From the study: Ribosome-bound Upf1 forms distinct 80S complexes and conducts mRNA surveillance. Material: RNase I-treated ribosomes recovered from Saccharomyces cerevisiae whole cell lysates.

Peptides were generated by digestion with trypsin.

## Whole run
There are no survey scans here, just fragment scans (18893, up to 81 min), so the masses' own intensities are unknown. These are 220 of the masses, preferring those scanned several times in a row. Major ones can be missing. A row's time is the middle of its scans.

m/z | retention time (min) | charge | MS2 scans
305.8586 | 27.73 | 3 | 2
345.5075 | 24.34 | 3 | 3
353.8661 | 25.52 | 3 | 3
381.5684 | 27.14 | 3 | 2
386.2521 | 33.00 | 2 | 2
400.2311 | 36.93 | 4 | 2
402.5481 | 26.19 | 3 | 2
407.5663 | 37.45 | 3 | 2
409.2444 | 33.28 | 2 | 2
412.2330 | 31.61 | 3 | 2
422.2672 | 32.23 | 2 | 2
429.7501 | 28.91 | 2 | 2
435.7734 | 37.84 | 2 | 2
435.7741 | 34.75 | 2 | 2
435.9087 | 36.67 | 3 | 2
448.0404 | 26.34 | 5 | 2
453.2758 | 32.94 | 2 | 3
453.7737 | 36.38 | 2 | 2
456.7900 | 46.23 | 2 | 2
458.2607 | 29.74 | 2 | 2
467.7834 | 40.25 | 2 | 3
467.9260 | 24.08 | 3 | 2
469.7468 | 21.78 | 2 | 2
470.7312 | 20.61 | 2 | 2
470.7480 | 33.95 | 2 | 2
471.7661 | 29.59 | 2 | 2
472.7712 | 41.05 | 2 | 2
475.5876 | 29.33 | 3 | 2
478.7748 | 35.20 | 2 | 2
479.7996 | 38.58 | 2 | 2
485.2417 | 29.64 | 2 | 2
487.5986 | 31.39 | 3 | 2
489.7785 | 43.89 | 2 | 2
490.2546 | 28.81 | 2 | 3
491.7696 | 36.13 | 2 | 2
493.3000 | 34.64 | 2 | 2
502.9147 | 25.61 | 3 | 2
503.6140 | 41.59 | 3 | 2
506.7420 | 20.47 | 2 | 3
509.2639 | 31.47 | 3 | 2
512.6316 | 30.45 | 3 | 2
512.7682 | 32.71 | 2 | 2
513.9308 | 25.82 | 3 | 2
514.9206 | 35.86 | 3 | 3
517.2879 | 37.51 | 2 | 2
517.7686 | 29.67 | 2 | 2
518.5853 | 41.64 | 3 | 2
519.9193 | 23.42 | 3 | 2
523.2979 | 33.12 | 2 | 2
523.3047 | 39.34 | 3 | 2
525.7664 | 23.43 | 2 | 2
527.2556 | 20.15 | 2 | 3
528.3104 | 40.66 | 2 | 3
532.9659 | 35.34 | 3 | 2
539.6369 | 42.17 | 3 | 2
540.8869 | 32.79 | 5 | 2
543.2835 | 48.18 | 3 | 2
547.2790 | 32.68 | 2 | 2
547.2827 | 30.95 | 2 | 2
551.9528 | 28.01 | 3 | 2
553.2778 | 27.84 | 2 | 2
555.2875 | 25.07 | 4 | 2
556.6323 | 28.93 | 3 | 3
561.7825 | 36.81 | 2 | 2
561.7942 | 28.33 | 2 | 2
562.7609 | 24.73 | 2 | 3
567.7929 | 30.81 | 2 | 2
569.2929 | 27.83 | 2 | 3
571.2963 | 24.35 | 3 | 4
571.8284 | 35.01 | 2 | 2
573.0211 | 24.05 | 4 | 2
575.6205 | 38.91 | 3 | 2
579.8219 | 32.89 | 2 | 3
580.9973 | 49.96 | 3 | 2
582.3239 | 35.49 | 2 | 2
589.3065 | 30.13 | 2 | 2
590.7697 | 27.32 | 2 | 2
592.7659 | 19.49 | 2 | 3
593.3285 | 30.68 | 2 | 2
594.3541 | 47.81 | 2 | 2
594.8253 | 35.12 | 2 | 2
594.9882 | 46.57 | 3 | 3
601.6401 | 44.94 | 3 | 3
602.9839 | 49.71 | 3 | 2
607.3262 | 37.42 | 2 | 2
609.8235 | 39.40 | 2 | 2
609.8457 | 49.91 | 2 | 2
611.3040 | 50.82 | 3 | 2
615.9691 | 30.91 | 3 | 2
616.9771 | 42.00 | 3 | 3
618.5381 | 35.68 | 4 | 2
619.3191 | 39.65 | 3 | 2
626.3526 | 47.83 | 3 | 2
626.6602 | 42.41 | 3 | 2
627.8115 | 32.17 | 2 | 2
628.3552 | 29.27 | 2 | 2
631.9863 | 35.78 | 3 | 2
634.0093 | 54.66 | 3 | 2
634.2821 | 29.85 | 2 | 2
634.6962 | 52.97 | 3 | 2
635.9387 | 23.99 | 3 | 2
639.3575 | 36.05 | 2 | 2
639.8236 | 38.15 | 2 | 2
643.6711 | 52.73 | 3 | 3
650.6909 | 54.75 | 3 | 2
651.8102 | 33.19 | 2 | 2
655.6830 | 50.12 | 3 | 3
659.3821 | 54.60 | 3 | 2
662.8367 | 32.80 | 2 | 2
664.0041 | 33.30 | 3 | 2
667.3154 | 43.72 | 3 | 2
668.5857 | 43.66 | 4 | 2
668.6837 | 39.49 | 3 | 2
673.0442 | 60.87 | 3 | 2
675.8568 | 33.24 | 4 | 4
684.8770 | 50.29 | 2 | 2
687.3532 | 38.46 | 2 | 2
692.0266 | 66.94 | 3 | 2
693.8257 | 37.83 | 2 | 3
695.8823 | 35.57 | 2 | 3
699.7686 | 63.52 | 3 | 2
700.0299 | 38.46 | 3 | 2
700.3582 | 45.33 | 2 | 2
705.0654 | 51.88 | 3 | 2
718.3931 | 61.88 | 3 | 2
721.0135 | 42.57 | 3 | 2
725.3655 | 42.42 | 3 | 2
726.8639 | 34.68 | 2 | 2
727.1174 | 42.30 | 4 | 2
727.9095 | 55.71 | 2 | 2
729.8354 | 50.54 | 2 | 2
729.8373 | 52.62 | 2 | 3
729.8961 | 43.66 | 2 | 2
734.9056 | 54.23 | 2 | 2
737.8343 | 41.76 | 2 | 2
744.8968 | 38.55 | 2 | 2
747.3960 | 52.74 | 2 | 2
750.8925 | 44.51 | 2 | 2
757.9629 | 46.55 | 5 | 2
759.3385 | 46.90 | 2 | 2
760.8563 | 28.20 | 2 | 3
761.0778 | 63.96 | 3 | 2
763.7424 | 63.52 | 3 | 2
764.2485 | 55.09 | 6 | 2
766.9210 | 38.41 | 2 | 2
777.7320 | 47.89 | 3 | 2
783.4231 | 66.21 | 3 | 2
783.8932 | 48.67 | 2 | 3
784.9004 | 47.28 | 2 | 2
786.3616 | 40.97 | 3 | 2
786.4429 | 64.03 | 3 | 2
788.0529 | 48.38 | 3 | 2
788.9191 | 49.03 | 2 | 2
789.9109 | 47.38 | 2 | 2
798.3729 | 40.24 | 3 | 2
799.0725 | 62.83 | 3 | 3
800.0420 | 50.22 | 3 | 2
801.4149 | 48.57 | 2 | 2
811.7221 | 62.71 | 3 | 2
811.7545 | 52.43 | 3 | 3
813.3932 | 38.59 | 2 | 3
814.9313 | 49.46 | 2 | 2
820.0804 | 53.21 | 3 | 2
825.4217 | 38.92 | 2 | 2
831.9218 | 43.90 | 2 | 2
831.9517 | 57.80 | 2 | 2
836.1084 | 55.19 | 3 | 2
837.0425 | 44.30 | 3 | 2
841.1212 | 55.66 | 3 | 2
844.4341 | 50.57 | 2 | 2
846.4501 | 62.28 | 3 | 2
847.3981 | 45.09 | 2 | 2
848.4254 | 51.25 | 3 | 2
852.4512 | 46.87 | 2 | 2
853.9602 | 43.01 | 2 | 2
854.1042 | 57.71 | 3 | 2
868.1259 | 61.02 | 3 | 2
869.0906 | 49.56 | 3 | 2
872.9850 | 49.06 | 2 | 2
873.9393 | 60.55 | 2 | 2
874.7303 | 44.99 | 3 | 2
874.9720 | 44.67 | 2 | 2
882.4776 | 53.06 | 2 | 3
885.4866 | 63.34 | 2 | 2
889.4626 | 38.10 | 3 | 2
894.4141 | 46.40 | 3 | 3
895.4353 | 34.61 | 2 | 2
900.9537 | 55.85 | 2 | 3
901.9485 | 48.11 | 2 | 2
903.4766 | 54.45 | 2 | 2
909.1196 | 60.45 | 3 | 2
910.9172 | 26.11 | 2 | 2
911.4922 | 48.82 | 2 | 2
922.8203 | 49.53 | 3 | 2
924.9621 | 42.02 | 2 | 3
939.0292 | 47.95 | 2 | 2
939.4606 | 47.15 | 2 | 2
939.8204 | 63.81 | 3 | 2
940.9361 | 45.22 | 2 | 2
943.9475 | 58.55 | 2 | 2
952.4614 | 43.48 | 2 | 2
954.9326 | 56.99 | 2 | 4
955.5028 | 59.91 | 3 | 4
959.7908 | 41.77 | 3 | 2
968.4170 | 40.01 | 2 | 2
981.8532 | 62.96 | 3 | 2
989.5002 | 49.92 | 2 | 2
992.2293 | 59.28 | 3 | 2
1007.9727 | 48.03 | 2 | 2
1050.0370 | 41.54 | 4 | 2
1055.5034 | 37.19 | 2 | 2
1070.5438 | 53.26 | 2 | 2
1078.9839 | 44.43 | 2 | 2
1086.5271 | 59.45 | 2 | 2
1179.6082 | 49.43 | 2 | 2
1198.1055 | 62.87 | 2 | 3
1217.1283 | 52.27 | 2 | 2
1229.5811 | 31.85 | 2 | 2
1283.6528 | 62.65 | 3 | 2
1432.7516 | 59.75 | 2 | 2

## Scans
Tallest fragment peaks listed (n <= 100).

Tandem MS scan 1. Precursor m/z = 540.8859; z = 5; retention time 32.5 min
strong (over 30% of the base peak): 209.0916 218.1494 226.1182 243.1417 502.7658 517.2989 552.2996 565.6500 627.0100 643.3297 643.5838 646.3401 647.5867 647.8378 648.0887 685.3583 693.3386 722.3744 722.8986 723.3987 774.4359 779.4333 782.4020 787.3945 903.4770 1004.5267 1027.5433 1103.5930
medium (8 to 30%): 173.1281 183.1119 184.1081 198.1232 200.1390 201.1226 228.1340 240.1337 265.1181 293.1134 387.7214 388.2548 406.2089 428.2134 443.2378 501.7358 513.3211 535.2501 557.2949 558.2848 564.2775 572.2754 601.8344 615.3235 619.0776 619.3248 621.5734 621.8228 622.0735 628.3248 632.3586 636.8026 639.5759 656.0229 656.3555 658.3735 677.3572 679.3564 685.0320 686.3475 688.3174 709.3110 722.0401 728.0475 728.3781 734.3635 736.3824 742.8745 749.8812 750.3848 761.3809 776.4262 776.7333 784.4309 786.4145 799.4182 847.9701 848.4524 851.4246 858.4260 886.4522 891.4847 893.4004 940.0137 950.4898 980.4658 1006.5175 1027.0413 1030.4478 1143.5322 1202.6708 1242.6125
Sequence: INKYESSPSHIELVVTEKEEAVAK (very strong)
Source protein: Large ribosomal subunit protein uL22B (RPL17B, P46990) (or a close relative)
Ion assignments:
ion	m/z
y9+	1004.5267
y6+	646.3401
y2+	218.1494
y17+++	627.0100
y7+	774.4359
b12++	693.3386
y10+	1103.5930
y9++	502.7658
y8+	903.4770
y13++ iso1	723.3987
y19++ iso1	1027.5433
y10++	552.2996
y21+++	782.4020
y15+++	565.6500
y13++	722.8986
y5+	517.2989
y14++	779.4333
int(NKY)	406.2089
y7++	387.7214
int(YE)	293.1134
y2-NH3+	201.1226
y17++	940.0137
y19++	1027.0413
y18+++ iso1	656.3555
int(YE-CO)	265.1181
y20+++ iso1	728.3781
int(PSHIEL)	677.3572
y12++	658.3735
y6-H2O+	628.3248
y11++	601.8344
y4+	388.2548
b10+	1143.5322
b10++	572.2754
y19+++	685.0320
y11+	1202.6708
a2+	200.1390
b13++ iso1	750.3848
b13++	749.8812
y8-NH3+	886.4522
int(PSHIE)	564.2775
y16++	891.4847
y18+++	656.0229
int(NKYE)	535.2501
b2+	228.1340
y20+++	728.0475
y15++	847.9701
b14++	799.4182
y8-H2O++	443.2378

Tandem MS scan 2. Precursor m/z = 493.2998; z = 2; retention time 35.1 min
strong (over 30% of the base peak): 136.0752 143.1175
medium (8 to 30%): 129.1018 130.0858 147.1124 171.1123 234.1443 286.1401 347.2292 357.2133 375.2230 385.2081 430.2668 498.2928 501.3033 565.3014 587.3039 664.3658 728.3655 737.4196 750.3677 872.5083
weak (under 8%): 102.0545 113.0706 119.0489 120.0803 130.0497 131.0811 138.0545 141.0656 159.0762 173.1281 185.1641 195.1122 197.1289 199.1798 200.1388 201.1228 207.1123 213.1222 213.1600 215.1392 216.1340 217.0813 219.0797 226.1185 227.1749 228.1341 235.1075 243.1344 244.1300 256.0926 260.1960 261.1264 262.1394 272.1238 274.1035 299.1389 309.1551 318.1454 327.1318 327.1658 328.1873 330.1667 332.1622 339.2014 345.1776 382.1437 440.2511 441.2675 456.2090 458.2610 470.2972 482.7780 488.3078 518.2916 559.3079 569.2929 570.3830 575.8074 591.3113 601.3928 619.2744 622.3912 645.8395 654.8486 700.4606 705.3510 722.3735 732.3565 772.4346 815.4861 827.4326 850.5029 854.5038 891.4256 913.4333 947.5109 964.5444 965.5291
Sequence: IGDVIIIDK (very strong)
Source protein: ER-retained PMA1-suppressing protein 1 (EPS1, P40557)
Ion assignments:
ion	m/z
a2+	143.1175
y8+	872.5083
y1+	147.1124
b2+	171.1123
y1-H2O+	129.1018
b4+	385.2081
b5+	498.2928
y3+	375.2230
b3+	286.1401
y1-NH3+	130.0858
y3-H2O+	357.2133
y4+	488.3078
y7+	815.4861
y2+	262.1394
y5+	601.3928
int(GDV)	272.1238
y6+	700.4606
int(DVI)	328.1873
y2-H2O+	244.1300
int(DVII)	441.2675
y8-H2O+	854.5038
y4-H2O+	470.2972

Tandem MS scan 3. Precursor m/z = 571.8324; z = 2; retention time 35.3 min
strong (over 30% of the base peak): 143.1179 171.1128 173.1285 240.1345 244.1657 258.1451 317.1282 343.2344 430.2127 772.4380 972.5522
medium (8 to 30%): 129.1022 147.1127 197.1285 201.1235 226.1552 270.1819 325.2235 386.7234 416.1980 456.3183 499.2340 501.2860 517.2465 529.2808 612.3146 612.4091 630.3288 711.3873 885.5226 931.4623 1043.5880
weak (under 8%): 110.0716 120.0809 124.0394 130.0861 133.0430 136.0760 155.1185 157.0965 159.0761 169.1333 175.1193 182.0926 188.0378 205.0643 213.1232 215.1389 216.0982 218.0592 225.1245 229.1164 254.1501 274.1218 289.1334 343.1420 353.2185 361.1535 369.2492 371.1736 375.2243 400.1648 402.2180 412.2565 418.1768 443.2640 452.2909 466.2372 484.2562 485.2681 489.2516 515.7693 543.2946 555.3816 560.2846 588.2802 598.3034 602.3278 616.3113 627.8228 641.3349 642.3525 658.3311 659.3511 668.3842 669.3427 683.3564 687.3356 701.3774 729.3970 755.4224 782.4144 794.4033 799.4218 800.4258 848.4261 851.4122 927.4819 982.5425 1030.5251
Sequence: VASIC(+57.02)GVIVPK (very strong)
Source protein: Midasin (MDN1, Q12019)
Ion assignments:
ion	m/z
y2+	244.1657
y7+	772.4380
a2+	143.1179
b2+	171.1128
int(SI-CO)	173.1285
y9+	972.5522
int(IC(+57.02)GV)	430.2127
b3-H2O+	240.1345
int(C(+57.02)GV)	317.1282
y3+	343.2344
b3+	258.1451
y6+	612.4091
y10+	1043.5880
y1-H2O+	129.1022
int(SI)	201.1235
y2-H2O+	226.1552
y8+	885.5226
y1+	147.1127
int(VP)	197.1285
y3-H2O+	325.2235
y7++	386.7234
y4+	456.3183
int(GVI)	270.1819
imm. C(cam)	133.0430
b4-H2O+	353.2185
b7-H2O+	669.3427
b8+	800.4258
y8++	443.2640
int(GVIV)	369.2492
int(IC(+57.02))	274.1218
y1-NH3+	130.0861
int(AS)	159.0761
y5+	555.3816
int(SIC(+57.02)G)	418.1768
b6+	588.2802
int(C(+57.02)G)	218.0592
int(SIC(+57.02))	361.1535
int(VP-CO)	169.1333
a6+	560.2846
int(SIC(+57.02)-H2O)	343.1420
int(GV)	157.0965

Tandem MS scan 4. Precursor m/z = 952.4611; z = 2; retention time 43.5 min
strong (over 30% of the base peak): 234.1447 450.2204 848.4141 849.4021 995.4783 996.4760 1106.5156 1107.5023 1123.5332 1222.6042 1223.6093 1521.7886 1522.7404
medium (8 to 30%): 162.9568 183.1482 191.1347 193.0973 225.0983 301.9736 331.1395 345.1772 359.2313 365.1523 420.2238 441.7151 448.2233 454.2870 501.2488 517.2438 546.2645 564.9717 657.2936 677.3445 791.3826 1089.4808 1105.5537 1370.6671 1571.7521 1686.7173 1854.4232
Sequence: GLYGGSFVQFGNNISESK (very strong)
Source protein: Large ribosomal subunit protein bL28m (MRPL24, P36525)
Ion assignments:
ion	m/z
y4+	450.2204
y8+	848.4141
y10-NH3+	1106.5156
y2+	234.1447
y10+	1123.5332
y9+	995.4783
y11+	1222.6042
y6+	677.3445
b6-H2O+	517.2438
y7+	791.3826
a5+	420.2238
b5+	448.2233
y3-H2O+	345.1772

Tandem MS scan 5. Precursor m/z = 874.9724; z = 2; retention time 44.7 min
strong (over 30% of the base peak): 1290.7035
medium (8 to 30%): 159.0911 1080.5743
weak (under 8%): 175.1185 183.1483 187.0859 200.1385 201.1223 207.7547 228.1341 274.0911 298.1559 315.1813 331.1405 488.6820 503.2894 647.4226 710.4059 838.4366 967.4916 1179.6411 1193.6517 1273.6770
Sequence: SGWKPILESLQYTAR (very strong)
Source protein: ADP-ribosylation factor guanine nucleotide-exchange factor SEC7 (SEC7, P11075)
Ion assignments:
ion	m/z
y11+	1290.7035
imm. W	159.0911
y9+	1080.5743
y10+	1193.6517
y7+	838.4366
b3+	331.1405
y8+	967.4916
y11-NH3+	1273.6770
y1+	175.1185
int(WK)	315.1813
int(SL)	201.1223

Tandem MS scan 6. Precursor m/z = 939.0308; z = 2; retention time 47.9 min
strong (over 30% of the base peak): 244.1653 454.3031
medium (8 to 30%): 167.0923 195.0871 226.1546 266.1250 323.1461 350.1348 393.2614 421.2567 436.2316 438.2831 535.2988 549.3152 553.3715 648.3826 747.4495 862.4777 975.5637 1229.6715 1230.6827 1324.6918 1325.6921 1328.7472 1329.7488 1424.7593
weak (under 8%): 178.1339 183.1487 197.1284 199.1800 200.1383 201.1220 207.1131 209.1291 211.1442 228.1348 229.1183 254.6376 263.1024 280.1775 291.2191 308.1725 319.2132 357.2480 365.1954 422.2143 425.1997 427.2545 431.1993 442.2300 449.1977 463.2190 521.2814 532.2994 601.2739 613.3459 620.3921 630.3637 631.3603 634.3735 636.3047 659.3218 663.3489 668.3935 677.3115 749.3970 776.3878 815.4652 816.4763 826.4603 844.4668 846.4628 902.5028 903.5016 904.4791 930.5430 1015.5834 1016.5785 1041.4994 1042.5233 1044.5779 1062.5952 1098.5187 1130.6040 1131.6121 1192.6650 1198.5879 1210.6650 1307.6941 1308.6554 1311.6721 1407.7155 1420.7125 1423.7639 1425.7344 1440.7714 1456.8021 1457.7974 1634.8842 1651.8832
Sequence: ILGHQVVDISFDVPLPK (very strong)
Source protein: ATP-dependent helicase NAM7 (NAM7, P30771)
Ion assignments:
ion	m/z
y2+	244.1653
y4+	454.3031
b5+	549.3152
b6+	648.3826
b8+	862.4777
a4+	393.2614
int(GHQ)	323.1461
b9+	975.5637
y5+	553.3715
y2-H2O+	226.1546
b4+	421.2567
y11+ iso1	1230.6827
y12+ iso1	1329.7488
b7+	747.4495
b12+	1324.6918
int(GH-CO)	167.0923
y11+	1229.6715
int(GH)	195.0871
int(LGHQ)	436.2316
y12+	1328.7472
int(SFD)	350.1348
int(HQ)	266.1250
y13+ iso1	1457.7974
int(LGH)	308.1725
y10+ iso1	1131.6121
y10+	1130.6040
y9+ iso1	1016.5785
y8+ iso1	903.5016
y8+	902.5028
int(PL-CO)	183.1487
a6+	620.3921
y9+	1015.5834
int(GHQV)	422.2143
y13+	1456.8021
b13+	1423.7639
b10+	1062.5952
y3+	357.2480
int(PL)	211.1442
b10-H2O+	1044.5779
int(IS)	201.1220
int(FD)	263.1024
b6-NH3+	631.3603
int(QVVD)	442.2300
int(QV-CO)	200.1383
y6+	668.3935
int(QV)	228.1348
b8-H2O+	844.4668
int(DISF)	463.2190
a2+	199.1800
int(VP)	197.1284
int(HQV)	365.1954
y7+	815.4652
int(VVDI)	427.2545
int(DI)	229.1183

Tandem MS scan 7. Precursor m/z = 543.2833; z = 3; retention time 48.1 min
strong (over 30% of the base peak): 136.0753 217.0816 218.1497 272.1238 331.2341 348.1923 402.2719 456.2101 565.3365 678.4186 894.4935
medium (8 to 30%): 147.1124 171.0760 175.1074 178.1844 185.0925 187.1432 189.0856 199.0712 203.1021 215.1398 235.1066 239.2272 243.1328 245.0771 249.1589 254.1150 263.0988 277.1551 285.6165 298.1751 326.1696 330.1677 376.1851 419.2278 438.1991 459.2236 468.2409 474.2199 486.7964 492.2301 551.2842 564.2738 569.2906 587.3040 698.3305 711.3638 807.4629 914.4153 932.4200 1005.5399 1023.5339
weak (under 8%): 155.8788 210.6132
Sequence: TTSTTLESELYAIAK (very strong)
Source protein: V-type proton ATPase subunit a, vacuolar isoform (VPH1, P32563)
Ion assignments:
ion	m/z
y5+	565.3365
y6+	678.4186
y8+	894.4935
y4+	402.2719
y2+	218.1497
int(LYA)	348.1923
int(ES)	217.0816
imm. Y	136.0753
y3+	331.2341
b3-H2O+	272.1238
a2+	175.1074
b5-H2O+	474.2199
b2+	203.1021
int(ES-H2O)	199.0712
y1+	147.1124
y7+	807.4629
b6-H2O+	587.3040
y9+	1023.5339
int(TS)	189.0856
int(LE)	243.1328
b2-H2O+	185.0925
int(LES)	330.1677
int(TL-CO)	187.1432
int(TL)	215.1398
b5+	492.2301
b9-H2O+	932.4200
int(YA)	235.1066
int(YAIA)	419.2278
int(LY-CO)	249.1589
int(LY)	277.1551
int(TS-H2O)	171.0760

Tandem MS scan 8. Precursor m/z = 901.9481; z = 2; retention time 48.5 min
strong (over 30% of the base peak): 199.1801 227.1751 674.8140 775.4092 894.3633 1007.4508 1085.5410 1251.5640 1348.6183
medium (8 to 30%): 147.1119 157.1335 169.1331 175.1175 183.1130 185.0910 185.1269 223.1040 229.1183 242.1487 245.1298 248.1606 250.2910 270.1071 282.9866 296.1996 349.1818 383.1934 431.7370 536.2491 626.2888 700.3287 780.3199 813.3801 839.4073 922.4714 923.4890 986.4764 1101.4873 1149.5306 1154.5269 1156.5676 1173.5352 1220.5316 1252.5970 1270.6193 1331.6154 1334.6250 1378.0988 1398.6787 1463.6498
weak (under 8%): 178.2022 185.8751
Sequence: LLIDPPFLNEDC(+57.02)QTK (strong)
Source protein: Protein-lysine N-methyltransferase EFM5 (EFM5, P53200)
Ion assignments:
ion	m/z
y11+	1348.6183
a2+	199.1801
y11++	674.8140
b2+	227.1751
y10+	1251.5640
y7+	894.3633
y8+	1007.4508
y9+	1154.5269
y4+	536.2491
y12+	1463.6498
y6+	780.3199
y2+	248.1606
int(PF)	245.1298
y1+	147.1119
y10++	626.2888
int(ID)	229.1183

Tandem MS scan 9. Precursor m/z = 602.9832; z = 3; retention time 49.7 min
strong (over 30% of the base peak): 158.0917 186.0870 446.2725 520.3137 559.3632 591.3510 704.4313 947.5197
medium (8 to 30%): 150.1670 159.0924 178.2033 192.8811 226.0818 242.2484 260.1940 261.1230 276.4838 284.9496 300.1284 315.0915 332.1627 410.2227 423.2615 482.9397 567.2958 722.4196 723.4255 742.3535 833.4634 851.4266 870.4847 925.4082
Sequence: NANLATFQNELAPYIK (very strong)
Source protein: Ribosomal RNA-processing protein 12 (RRP12, Q12754)
Ion assignments:
ion	m/z
y4+	520.3137
y8+	947.5197
y5+	591.3510
b2+	186.0870
y6+	704.4313
a2+	158.0917
y2+	260.1940
int(PY)	261.1230
y3+	423.2615
y7+	833.4634
b3+	300.1284
b6-H2O+	567.2958
int(APY)	332.1627

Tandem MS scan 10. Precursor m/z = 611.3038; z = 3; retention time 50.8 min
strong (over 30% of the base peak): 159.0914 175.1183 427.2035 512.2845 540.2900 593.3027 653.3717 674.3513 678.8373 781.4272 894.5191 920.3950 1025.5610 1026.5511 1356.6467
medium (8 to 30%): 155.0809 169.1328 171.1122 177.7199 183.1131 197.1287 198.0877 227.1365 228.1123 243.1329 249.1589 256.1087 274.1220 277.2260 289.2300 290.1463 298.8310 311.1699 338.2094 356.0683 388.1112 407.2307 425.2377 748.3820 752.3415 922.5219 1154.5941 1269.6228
Sequence: IGTGFSDEMLQLLHDR (very strong)
Source protein: DNA ligase 1 (CDC9, P04819)
Ion assignments:
ion	m/z
y5+	653.3717
y6+	781.4272
y4+	540.2900
y7+	894.5191
y3+	427.2035
y8+	1025.5610
y1+	175.1183
y11+	1356.6467
y11++	678.8373
b9-H2O+	920.3950
y10+	1269.6228
y9+	1154.5941
b2+	171.1122
y2+	290.1463
b4-H2O+	311.1699

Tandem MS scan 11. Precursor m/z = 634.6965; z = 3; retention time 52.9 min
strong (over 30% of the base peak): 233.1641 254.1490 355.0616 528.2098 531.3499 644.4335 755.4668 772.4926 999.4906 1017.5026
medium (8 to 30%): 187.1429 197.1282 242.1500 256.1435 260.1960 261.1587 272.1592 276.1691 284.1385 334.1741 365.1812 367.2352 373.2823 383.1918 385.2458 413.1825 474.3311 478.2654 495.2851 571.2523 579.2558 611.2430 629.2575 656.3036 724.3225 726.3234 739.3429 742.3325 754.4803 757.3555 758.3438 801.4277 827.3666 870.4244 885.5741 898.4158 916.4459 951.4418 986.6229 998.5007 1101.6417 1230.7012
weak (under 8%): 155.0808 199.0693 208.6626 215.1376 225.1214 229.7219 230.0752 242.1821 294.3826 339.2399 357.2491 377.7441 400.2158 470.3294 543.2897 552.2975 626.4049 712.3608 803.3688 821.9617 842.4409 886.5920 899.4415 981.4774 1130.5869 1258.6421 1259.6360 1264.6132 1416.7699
Sequence: LFKPWEDTLQLGTLIK (very strong)
Source protein: Nucleolar pre-ribosomal-associated protein 1 (URB1, P34241)
Ion assignments:
ion	m/z
y6+	644.4335
y5+	531.3499
y7+	772.4926
y7-NH3+	755.4668
b8+	1017.5026
a2+	233.1641
int(LGT-H2O)	254.1490
int(PWED)	528.2098
b8-H2O+	999.4906
int(PWE)	413.1825
y2+	260.1960
y7-H2O+	754.4803
int(PW)	284.1385
y8+	885.5741
int(LGT)	272.1592
int(LQ)	242.1500
int(LGTL)	385.2458
b7+	916.4459
int(PWEDT)	629.2575
y10+	1101.6417
int(PW-CO)	256.1435
y11+	1230.7012
int(FK)	276.1691
y3++	187.1429
y4+	474.3311
b2+	261.1587
y3+	373.2823
y9+	986.6229
int(TL-H2O)	197.1282
b6+	801.4277
b9+	1130.5869
int(QLGT)	400.2158
b10+ iso1	1259.6360
y7-H2O++	377.7441
int(TL)	215.1376
y12+	1416.7699
b10+	1258.6421

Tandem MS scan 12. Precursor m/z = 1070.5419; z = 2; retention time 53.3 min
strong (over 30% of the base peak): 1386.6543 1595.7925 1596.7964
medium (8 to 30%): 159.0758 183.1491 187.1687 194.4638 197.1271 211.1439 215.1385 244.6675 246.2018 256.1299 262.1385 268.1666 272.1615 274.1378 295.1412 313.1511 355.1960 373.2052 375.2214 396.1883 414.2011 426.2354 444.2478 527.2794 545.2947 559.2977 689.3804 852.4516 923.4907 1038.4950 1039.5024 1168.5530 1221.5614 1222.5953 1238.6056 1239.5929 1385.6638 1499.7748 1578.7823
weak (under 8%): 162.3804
Sequence: SAITATPLFAEDAYSNLLDK (very strong)
Source protein: DNA repair/transcription protein MET18/MMS19 (MET18, P40469)
Ion assignments:
ion	m/z
y14+	1595.7925
y11+	1238.6056
y7+	852.4516
b5-H2O+	426.2354
int(PL)	211.1439
y6+	689.3804
int(PL-CO)	183.1491
b4-H2O+	355.1960
b3+	272.1615
b4+	373.2052
y2+	262.1385
b6+	545.2947
y8+	923.4907
y9+	1038.4950
y11-NH3+	1221.5614
y14-NH3+	1578.7823
b2+	159.0758
y3+	375.2214
b5+	444.2478
int(IT)	215.1385
int(TAT)	274.1378
b6-H2O+	527.2794
y12+	1385.6638
int(IT-H2O)	197.1271
int(TAT-H2O)	256.1299

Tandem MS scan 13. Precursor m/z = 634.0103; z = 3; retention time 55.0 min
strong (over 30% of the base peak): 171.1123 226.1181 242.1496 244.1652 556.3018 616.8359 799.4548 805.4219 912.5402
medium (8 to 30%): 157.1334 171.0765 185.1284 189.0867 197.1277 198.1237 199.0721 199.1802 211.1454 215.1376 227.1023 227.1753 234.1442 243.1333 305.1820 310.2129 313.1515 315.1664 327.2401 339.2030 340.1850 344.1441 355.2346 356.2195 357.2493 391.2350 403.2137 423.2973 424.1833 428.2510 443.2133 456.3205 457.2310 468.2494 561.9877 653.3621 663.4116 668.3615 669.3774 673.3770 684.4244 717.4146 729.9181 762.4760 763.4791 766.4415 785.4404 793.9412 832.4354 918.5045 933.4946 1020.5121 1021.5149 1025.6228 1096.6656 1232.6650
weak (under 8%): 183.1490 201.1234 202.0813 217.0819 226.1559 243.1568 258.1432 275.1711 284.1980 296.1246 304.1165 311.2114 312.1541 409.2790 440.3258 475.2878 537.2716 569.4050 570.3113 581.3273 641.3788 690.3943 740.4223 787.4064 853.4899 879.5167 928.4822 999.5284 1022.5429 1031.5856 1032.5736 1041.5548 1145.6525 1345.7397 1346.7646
Sequence: ESPQLISNIIHSLYASK (very strong)
Source protein: NAD-specific glutamate dehydrogenase (GDH2, P33327)
Ion assignments:
ion	m/z
y7+	805.4219
b11++	616.8359
b6+	668.3615
y8+	918.5045
y15+++	561.9877
int(PQL)	339.2030
y13++	729.9181
b11+	1232.6650
y12++	673.3770
a2+	189.0867
int(PQLISN)	653.3621
y2+	234.1442
int(ISN)	315.1664
b4-H2O+	424.1833
y14-NH3++	785.4404
y7++	403.2137
y4+	468.2494
y14++	793.9412
int(LISN)	428.2510
y3+	305.1820
int(SPQ)	313.1515
b2-H2O+	199.0721
y7-H2O+	787.4064
y5+	581.3273
b2+	217.0819
b3-H2O+	296.1246
y9+	1031.5856
y12+	1345.7397
b5-H2O+	537.2716
Probably mixed in: GLALLDDIVLPK (2+, m/z 633.89): b2+ 171.1123, b3+ 242.1496, y2+ 244.1652, b4+ 355.2346, y3+ 357.2493, y4+ 456.3205, y5+ 569.4050, y6+ 684.4244, y7+ 799.4548, y8+ 912.5402, y9+ 1025.6228, y10+ 1096.6656

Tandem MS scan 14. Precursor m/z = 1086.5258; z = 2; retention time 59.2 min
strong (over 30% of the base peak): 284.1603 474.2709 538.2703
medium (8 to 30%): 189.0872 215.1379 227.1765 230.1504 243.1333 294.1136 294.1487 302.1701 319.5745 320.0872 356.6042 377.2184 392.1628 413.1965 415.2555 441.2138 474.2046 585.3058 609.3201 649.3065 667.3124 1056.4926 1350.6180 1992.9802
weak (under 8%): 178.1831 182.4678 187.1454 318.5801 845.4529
Sequence: STILETLDNEFELEPFM(+15.99)K (strong)
Source protein: eIF-2-alpha kinase activator GCN1 (GCN1, P33892)
Ion assignments:
ion	m/z
y4+	538.2703
y4-CH4SO+	474.2709
b3-H2O+	284.1603
y2+	294.1487
b3+	302.1701
y2-CH4SO+	230.1504
y5-H2O+	649.3065
int(IL)	227.1765
int(PFM(+15.99))	392.1628
b4+	415.2555
y3+	441.2138
int(LE)	243.1333
y5+	667.3124
y11-CH4SO+	1350.6180
int(TI)	215.1379
b2+	189.0872
y3-CH4SO+	377.2184
int(TI-CO)	187.1454

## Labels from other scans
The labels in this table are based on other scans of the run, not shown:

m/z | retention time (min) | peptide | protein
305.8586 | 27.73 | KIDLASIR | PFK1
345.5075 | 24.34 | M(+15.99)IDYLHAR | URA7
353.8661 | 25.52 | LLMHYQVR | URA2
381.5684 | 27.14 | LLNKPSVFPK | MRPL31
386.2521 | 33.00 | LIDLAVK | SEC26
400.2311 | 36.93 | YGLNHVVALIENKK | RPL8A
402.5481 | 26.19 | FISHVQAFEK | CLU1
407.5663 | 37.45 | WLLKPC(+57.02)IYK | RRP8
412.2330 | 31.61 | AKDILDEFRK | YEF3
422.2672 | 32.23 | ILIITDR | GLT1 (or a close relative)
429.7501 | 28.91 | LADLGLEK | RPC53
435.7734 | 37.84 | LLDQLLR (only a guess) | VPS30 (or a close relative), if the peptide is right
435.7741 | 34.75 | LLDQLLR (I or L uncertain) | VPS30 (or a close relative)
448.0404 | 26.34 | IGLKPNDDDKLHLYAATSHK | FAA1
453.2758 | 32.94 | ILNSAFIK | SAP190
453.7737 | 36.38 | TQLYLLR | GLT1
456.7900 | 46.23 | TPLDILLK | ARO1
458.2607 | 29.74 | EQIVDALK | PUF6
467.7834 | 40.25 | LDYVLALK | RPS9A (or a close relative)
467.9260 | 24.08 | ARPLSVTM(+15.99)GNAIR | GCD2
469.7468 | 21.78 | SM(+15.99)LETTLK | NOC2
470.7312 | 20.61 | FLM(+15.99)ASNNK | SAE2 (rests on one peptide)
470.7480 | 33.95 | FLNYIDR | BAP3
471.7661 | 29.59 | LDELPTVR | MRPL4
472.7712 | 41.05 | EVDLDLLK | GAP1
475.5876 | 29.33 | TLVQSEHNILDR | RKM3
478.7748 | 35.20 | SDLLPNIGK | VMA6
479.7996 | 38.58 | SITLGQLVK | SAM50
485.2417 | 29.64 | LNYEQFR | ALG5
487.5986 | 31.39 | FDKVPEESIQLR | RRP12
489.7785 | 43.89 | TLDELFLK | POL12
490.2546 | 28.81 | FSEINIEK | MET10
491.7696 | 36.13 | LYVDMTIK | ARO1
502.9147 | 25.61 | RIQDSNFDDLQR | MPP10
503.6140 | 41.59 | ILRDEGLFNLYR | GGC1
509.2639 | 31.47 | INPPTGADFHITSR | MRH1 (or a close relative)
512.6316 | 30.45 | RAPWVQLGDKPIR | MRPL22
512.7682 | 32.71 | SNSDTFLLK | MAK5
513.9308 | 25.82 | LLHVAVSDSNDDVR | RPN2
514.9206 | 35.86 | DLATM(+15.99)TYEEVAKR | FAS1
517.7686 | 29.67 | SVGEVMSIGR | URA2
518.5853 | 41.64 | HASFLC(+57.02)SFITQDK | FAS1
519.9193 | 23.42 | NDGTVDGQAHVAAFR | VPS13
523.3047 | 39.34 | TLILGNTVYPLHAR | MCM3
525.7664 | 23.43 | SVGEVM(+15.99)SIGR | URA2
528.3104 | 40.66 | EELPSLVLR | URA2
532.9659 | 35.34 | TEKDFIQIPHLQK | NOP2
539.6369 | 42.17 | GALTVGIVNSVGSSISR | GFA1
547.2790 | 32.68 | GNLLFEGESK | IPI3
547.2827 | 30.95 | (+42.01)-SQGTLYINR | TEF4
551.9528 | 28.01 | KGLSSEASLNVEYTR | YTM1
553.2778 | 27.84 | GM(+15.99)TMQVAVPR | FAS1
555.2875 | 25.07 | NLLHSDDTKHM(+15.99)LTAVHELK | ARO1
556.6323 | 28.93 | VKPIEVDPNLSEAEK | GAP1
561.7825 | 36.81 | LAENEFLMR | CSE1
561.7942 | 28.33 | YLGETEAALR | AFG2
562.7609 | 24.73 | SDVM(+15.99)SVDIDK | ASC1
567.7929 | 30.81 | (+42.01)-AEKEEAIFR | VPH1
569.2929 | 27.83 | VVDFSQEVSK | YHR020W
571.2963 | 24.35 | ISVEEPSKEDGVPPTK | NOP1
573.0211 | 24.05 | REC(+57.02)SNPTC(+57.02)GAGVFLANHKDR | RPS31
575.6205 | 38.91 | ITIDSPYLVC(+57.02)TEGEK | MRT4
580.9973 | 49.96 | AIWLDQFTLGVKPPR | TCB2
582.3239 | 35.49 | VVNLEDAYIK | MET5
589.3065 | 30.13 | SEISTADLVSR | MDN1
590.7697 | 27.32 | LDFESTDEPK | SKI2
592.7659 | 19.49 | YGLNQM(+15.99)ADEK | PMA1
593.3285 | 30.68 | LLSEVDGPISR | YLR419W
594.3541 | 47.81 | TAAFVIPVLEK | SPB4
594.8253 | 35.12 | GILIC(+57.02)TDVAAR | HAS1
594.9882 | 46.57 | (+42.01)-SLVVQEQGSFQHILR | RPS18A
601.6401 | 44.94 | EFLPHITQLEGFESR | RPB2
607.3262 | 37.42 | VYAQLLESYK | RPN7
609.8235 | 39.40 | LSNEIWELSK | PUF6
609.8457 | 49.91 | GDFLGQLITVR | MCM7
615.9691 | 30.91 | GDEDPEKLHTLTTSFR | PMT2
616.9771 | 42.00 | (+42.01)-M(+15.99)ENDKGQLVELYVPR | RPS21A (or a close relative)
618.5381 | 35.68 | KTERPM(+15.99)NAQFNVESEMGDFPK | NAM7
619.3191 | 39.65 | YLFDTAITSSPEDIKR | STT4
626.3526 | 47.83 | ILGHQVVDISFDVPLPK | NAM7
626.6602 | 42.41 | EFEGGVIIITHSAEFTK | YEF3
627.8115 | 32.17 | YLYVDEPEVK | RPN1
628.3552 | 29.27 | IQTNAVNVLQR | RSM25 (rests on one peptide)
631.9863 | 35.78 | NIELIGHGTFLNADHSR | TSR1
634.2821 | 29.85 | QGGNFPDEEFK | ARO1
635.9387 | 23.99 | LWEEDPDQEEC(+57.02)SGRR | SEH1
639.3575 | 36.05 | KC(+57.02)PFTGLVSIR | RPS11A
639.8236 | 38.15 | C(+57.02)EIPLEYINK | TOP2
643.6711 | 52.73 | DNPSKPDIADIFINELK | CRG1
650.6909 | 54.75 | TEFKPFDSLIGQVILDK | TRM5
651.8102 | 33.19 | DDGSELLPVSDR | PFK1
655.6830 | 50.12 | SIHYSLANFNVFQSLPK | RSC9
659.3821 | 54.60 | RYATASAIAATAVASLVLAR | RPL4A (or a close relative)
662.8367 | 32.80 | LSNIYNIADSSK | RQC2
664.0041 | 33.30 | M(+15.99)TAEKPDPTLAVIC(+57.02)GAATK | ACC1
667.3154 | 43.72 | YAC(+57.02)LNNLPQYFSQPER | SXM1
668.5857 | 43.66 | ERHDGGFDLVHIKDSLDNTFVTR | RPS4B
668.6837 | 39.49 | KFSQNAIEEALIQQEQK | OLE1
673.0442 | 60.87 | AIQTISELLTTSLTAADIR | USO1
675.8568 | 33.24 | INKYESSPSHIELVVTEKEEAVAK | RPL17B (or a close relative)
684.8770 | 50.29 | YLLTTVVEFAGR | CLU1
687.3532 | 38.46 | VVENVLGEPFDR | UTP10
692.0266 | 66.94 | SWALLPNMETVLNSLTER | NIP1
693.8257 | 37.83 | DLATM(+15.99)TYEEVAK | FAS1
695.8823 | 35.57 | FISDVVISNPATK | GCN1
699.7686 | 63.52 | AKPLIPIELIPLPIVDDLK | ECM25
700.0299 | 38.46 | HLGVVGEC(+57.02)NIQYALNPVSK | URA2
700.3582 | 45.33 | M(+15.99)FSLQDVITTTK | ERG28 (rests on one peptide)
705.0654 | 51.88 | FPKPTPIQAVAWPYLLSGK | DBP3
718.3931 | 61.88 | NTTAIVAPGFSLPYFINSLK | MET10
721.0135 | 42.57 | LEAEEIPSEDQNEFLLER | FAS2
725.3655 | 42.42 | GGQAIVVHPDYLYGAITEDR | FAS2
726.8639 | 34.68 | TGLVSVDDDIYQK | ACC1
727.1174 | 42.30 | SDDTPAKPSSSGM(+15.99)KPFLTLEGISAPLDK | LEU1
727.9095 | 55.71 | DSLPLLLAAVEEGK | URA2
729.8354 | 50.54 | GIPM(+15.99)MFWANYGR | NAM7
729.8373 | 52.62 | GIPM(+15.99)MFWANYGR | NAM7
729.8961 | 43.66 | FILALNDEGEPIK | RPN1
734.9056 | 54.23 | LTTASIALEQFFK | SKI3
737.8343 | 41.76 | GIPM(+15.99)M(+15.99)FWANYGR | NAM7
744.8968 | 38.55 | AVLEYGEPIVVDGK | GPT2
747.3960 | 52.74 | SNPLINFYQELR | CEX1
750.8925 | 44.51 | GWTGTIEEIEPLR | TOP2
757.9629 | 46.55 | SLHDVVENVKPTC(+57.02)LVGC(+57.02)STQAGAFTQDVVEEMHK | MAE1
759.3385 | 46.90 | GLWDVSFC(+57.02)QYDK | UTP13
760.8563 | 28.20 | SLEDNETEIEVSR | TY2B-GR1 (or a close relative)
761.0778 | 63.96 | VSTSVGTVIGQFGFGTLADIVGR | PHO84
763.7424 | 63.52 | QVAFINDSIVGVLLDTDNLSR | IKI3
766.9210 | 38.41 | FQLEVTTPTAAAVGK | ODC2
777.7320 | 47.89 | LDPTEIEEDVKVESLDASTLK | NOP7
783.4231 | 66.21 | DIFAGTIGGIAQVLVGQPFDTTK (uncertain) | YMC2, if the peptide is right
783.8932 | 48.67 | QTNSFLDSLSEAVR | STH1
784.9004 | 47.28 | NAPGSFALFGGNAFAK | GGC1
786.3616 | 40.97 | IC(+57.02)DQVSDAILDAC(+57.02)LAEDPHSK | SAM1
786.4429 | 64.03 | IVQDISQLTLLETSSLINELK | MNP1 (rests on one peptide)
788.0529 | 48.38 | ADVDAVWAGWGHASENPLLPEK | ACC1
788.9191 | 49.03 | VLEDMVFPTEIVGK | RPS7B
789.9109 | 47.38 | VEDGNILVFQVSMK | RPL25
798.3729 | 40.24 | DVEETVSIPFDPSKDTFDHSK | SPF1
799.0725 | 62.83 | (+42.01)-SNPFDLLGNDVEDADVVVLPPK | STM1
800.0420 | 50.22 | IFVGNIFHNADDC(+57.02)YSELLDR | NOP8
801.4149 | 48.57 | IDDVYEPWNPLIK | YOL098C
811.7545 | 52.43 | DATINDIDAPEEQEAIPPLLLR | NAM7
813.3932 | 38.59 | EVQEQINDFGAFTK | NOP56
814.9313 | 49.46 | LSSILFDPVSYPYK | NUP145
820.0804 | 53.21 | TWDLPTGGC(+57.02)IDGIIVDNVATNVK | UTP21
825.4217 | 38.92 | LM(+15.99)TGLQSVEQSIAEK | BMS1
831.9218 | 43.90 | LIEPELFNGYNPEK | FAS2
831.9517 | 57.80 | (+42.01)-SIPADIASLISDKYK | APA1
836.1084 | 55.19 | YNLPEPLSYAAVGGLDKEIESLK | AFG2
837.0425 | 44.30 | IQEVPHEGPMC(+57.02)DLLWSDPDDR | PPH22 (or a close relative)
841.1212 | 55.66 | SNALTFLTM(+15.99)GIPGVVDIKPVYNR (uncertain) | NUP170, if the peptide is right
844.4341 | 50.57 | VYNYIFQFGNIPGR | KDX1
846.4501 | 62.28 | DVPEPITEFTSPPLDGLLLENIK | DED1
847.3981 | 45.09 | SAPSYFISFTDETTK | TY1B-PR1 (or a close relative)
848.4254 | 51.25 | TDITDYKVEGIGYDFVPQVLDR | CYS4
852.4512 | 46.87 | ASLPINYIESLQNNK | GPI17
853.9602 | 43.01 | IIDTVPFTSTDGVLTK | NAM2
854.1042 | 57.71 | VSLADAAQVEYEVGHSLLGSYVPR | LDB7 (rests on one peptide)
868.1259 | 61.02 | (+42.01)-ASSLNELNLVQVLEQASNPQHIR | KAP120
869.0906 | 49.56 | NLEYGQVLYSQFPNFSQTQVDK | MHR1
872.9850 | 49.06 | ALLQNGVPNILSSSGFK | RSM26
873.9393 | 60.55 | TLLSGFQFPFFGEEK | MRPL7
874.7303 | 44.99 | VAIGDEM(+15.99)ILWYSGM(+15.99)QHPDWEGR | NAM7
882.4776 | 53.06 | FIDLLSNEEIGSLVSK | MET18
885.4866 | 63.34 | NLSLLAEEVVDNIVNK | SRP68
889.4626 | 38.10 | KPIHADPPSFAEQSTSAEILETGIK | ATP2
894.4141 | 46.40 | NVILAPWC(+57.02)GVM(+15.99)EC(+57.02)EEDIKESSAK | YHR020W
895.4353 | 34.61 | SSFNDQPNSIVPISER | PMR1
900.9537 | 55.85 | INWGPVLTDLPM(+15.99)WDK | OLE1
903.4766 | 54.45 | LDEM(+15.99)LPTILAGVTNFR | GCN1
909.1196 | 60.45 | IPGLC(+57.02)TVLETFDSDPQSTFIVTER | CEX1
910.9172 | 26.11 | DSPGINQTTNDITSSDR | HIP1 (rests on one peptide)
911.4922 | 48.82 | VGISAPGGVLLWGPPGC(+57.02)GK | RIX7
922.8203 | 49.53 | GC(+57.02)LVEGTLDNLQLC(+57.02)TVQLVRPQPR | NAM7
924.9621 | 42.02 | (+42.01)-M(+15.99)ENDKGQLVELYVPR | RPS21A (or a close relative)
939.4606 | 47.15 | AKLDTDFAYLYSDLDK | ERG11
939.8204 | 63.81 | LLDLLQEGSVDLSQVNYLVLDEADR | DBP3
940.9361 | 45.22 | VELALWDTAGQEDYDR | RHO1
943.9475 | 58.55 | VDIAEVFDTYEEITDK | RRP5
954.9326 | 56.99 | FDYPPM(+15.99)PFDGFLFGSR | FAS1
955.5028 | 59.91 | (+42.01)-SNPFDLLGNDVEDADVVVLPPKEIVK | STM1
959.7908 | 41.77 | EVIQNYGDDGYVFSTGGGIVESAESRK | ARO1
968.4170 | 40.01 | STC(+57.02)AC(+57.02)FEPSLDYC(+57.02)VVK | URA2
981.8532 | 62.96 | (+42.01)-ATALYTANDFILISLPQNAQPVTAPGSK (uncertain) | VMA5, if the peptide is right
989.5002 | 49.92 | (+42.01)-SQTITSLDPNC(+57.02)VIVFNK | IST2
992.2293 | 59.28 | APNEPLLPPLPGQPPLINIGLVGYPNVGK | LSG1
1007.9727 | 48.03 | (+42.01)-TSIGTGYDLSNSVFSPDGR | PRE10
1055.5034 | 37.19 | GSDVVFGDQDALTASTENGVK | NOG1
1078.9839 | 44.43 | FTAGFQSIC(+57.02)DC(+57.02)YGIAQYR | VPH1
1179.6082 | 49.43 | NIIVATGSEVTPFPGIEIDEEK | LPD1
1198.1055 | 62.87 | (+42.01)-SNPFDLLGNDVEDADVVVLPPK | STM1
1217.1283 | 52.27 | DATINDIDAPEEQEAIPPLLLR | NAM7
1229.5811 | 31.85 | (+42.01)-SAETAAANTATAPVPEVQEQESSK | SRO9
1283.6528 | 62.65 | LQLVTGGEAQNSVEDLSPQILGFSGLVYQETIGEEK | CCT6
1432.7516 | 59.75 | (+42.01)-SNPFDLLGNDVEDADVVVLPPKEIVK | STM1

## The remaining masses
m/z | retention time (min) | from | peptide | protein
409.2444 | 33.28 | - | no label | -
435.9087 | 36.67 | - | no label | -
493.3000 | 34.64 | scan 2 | IGDVIIIDK | EPS1
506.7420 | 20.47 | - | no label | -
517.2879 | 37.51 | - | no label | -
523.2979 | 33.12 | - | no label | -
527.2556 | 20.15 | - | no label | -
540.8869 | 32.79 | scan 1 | INKYESSPSHIELVVTEKEEAVAK | RPL17B (or a close relative)
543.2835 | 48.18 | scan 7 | TTSTTLESELYAIAK | VPH1
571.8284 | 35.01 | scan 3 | VASIC(+57.02)GVIVPK | MDN1
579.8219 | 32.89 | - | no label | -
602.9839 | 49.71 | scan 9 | NANLATFQNELAPYIK | RRP12
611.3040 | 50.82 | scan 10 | IGTGFSDEMLQLLHDR | CDC9
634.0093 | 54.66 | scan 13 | ESPQLISNIIHSLYASK | GDH2
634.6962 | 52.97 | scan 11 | LFKPWEDTLQLGTLIK | URB1
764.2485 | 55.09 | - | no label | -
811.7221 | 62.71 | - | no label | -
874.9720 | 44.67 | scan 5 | SGWKPILESLQYTAR | SEC7
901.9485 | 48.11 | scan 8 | LLIDPPFLNEDC(+57.02)QTK | EFM5
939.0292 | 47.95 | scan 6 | ILGHQVVDISFDVPLPK | NAM7
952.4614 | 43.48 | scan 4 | GLYGGSFVQFGNNISESK | MRPL24
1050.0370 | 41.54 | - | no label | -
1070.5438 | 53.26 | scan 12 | SAITATPLFAEDAYSNLLDK | MET18
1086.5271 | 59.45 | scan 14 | STILETLDNEFELEPFM(+15.99)K | GCN1

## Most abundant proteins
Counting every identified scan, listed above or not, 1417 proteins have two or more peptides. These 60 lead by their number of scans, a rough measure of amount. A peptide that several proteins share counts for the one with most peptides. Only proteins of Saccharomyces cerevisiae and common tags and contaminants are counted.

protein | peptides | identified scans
Fatty acid synthase subunit alpha (FAS2, P19097) | 83 | 216
Fatty acid synthase subunit beta (FAS1, P07149) | 86 | 199
Large ribosomal subunit protein uL3 (RPL3, P14126) | 14 | 171
Small ribosomal subunit protein eS1B (RPS1B, P23248) | 19 | 156
Multifunctional protein URA2 (URA2, P07259) | 88 | 142
Large ribosomal subunit protein uL14A (RPL23A, P0CX41) | 8 | 124
Small ribosomal subunit protein RACK1 (ASC1, P38011) | 19 | 122
eIF-2-alpha kinase activator GCN1 (GCN1, P33892) | 89 | 119
ATP-dependent helicase NAM7 (NAM7, P30771) | 43 | 118
Midasin (MDN1, Q12019) | 95 | 114
Plasma membrane ATPase 1 (PMA1, P05030) | 27 | 109
Pyruvate decarboxylase isozyme 1 (PDC1, P06169) | 22 | 98
Large ribosomal subunit protein uL18 (RPL5, P26321) | 13 | 97
Pyruvate kinase 1 (CDC19, P00549) | 35 | 96
Transposon Ty1-PR1 Gag-Pol polyprotein (TY1B-PR1, P0C2I9) (or a close relative) | 48 | 95
Elongation factor 3A (YEF3, P16521) | 43 | 94
Large ribosomal subunit protein uL4A (RPL4A, P10664) | 15 | 93
Pentafunctional AROM polypeptide (ARO1, P08566) | 63 | 92
ATP-dependent 6-phosphofructokinase subunit alpha (PFK1, P16861) | 49 | 91
Putative proline--tRNA ligase YHR020W (YHR020W, P38708) | 34 | 89
Heat shock protein SSA2 (SSA2, P10592) | 36 | 88
Glyceraldehyde-3-phosphate dehydrogenase 3 (TDH3, P00359) | 16 | 88
ATP-dependent RNA helicase DED1 (DED1, P06634) | 25 | 87
Acetyl-CoA carboxylase (ACC1, Q00955) | 66 | 84
Elongation factor 2 (EFT1, P32324) | 39 | 78
Elongation factor 1-alpha (TEF1, P02994) | 19 | 78
Small ribosomal subunit protein eS4B (RPS4B, P0CX36) | 16 | 69
Small ribosomal subunit protein uS11B (RPS14B, P39516) | 13 | 69
U3 small nucleolar RNA-associated protein 20 (UTP20, P35194) | 61 | 68
Small ribosomal subunit protein uS13A (RPS18A, P0CX55) | 11 | 65
Clustered mitochondria protein 1 (CLU1, Q03690) | 45 | 64
1,3-beta-glucan synthase component FKS1 (FKS1, P38631) | 41 | 63
V-type proton ATPase subunit B (VMA2, P16140) | 29 | 63
Small ribosomal subunit protein uS3 (RPS3, P05750) | 20 | 63
Ribosome-associated molecular chaperone SSB1 (SSB1, P11484) | 31 | 62
U3 small nucleolar RNA-associated protein 10 (UTP10, P42945) | 48 | 59
rRNA 2'-O-methyltransferase fibrillarin (NOP1, P15646) | 13 | 59
Large ribosomal subunit protein eL8A (RPL8A, P17076) | 14 | 57
Small ribosomal subunit protein uS2B (RPS0B, P46654) | 9 | 57
Importin subunit beta-4 (KAP123, P40069) | 33 | 56
Enolase 2 (ENO2, P00925) | 21 | 54
Small ribosomal subunit protein uS8A (RPS22A, P0C0W1) (or a close relative) | 9 | 54
Mitochondrial protein import protein MAS5 (YDJ1, P25491) | 20 | 53
ATP-dependent molecular chaperone HSC82 (HSC82, P15108) | 31 | 52
ATP-dependent 6-phosphofructokinase subunit beta (PFK2, P16862) | 24 | 52
Large ribosomal subunit protein uL10 (RPP0, P05317) | 12 | 52
Large ribosomal subunit protein uL1A (RPL1A, P0CX43) | 10 | 52
Small ribosomal subunit protein eS24A (RPS24A, P0CX31) | 9 | 52
Small ribosomal subunit protein eS7B (RPS7B, P48164) | 15 | 51
3-isopropylmalate dehydratase (LEU1, P07264) | 28 | 50
V-type proton ATPase catalytic subunit A (VMA1, P17255) | 25 | 50
Small ribosomal subunit protein eS6A (RPS6A, P0CX37) | 21 | 50
Large ribosomal subunit protein eL20A (RPL20A, P0CX23) | 14 | 50
General negative regulator of transcription subunit 1 (CDC39, P25655) | 41 | 49
Small ribosomal subunit protein uS5 (RPS2, P25443) | 13 | 49
Eukaryotic translation initiation factor 3 subunit A (RPG1, P38249) | 34 | 48
DNA-directed RNA polymerase I subunit RPA135 (RPA135, P22138) | 31 | 47
Flavohemoprotein (YHB1, P39676) | 17 | 47
Coatomer subunit alpha (COP1, P53622) | 33 | 45
Glutamine--fructose-6-phosphate aminotransferase [isomerizing] (GFA1, P14742) | 28 | 45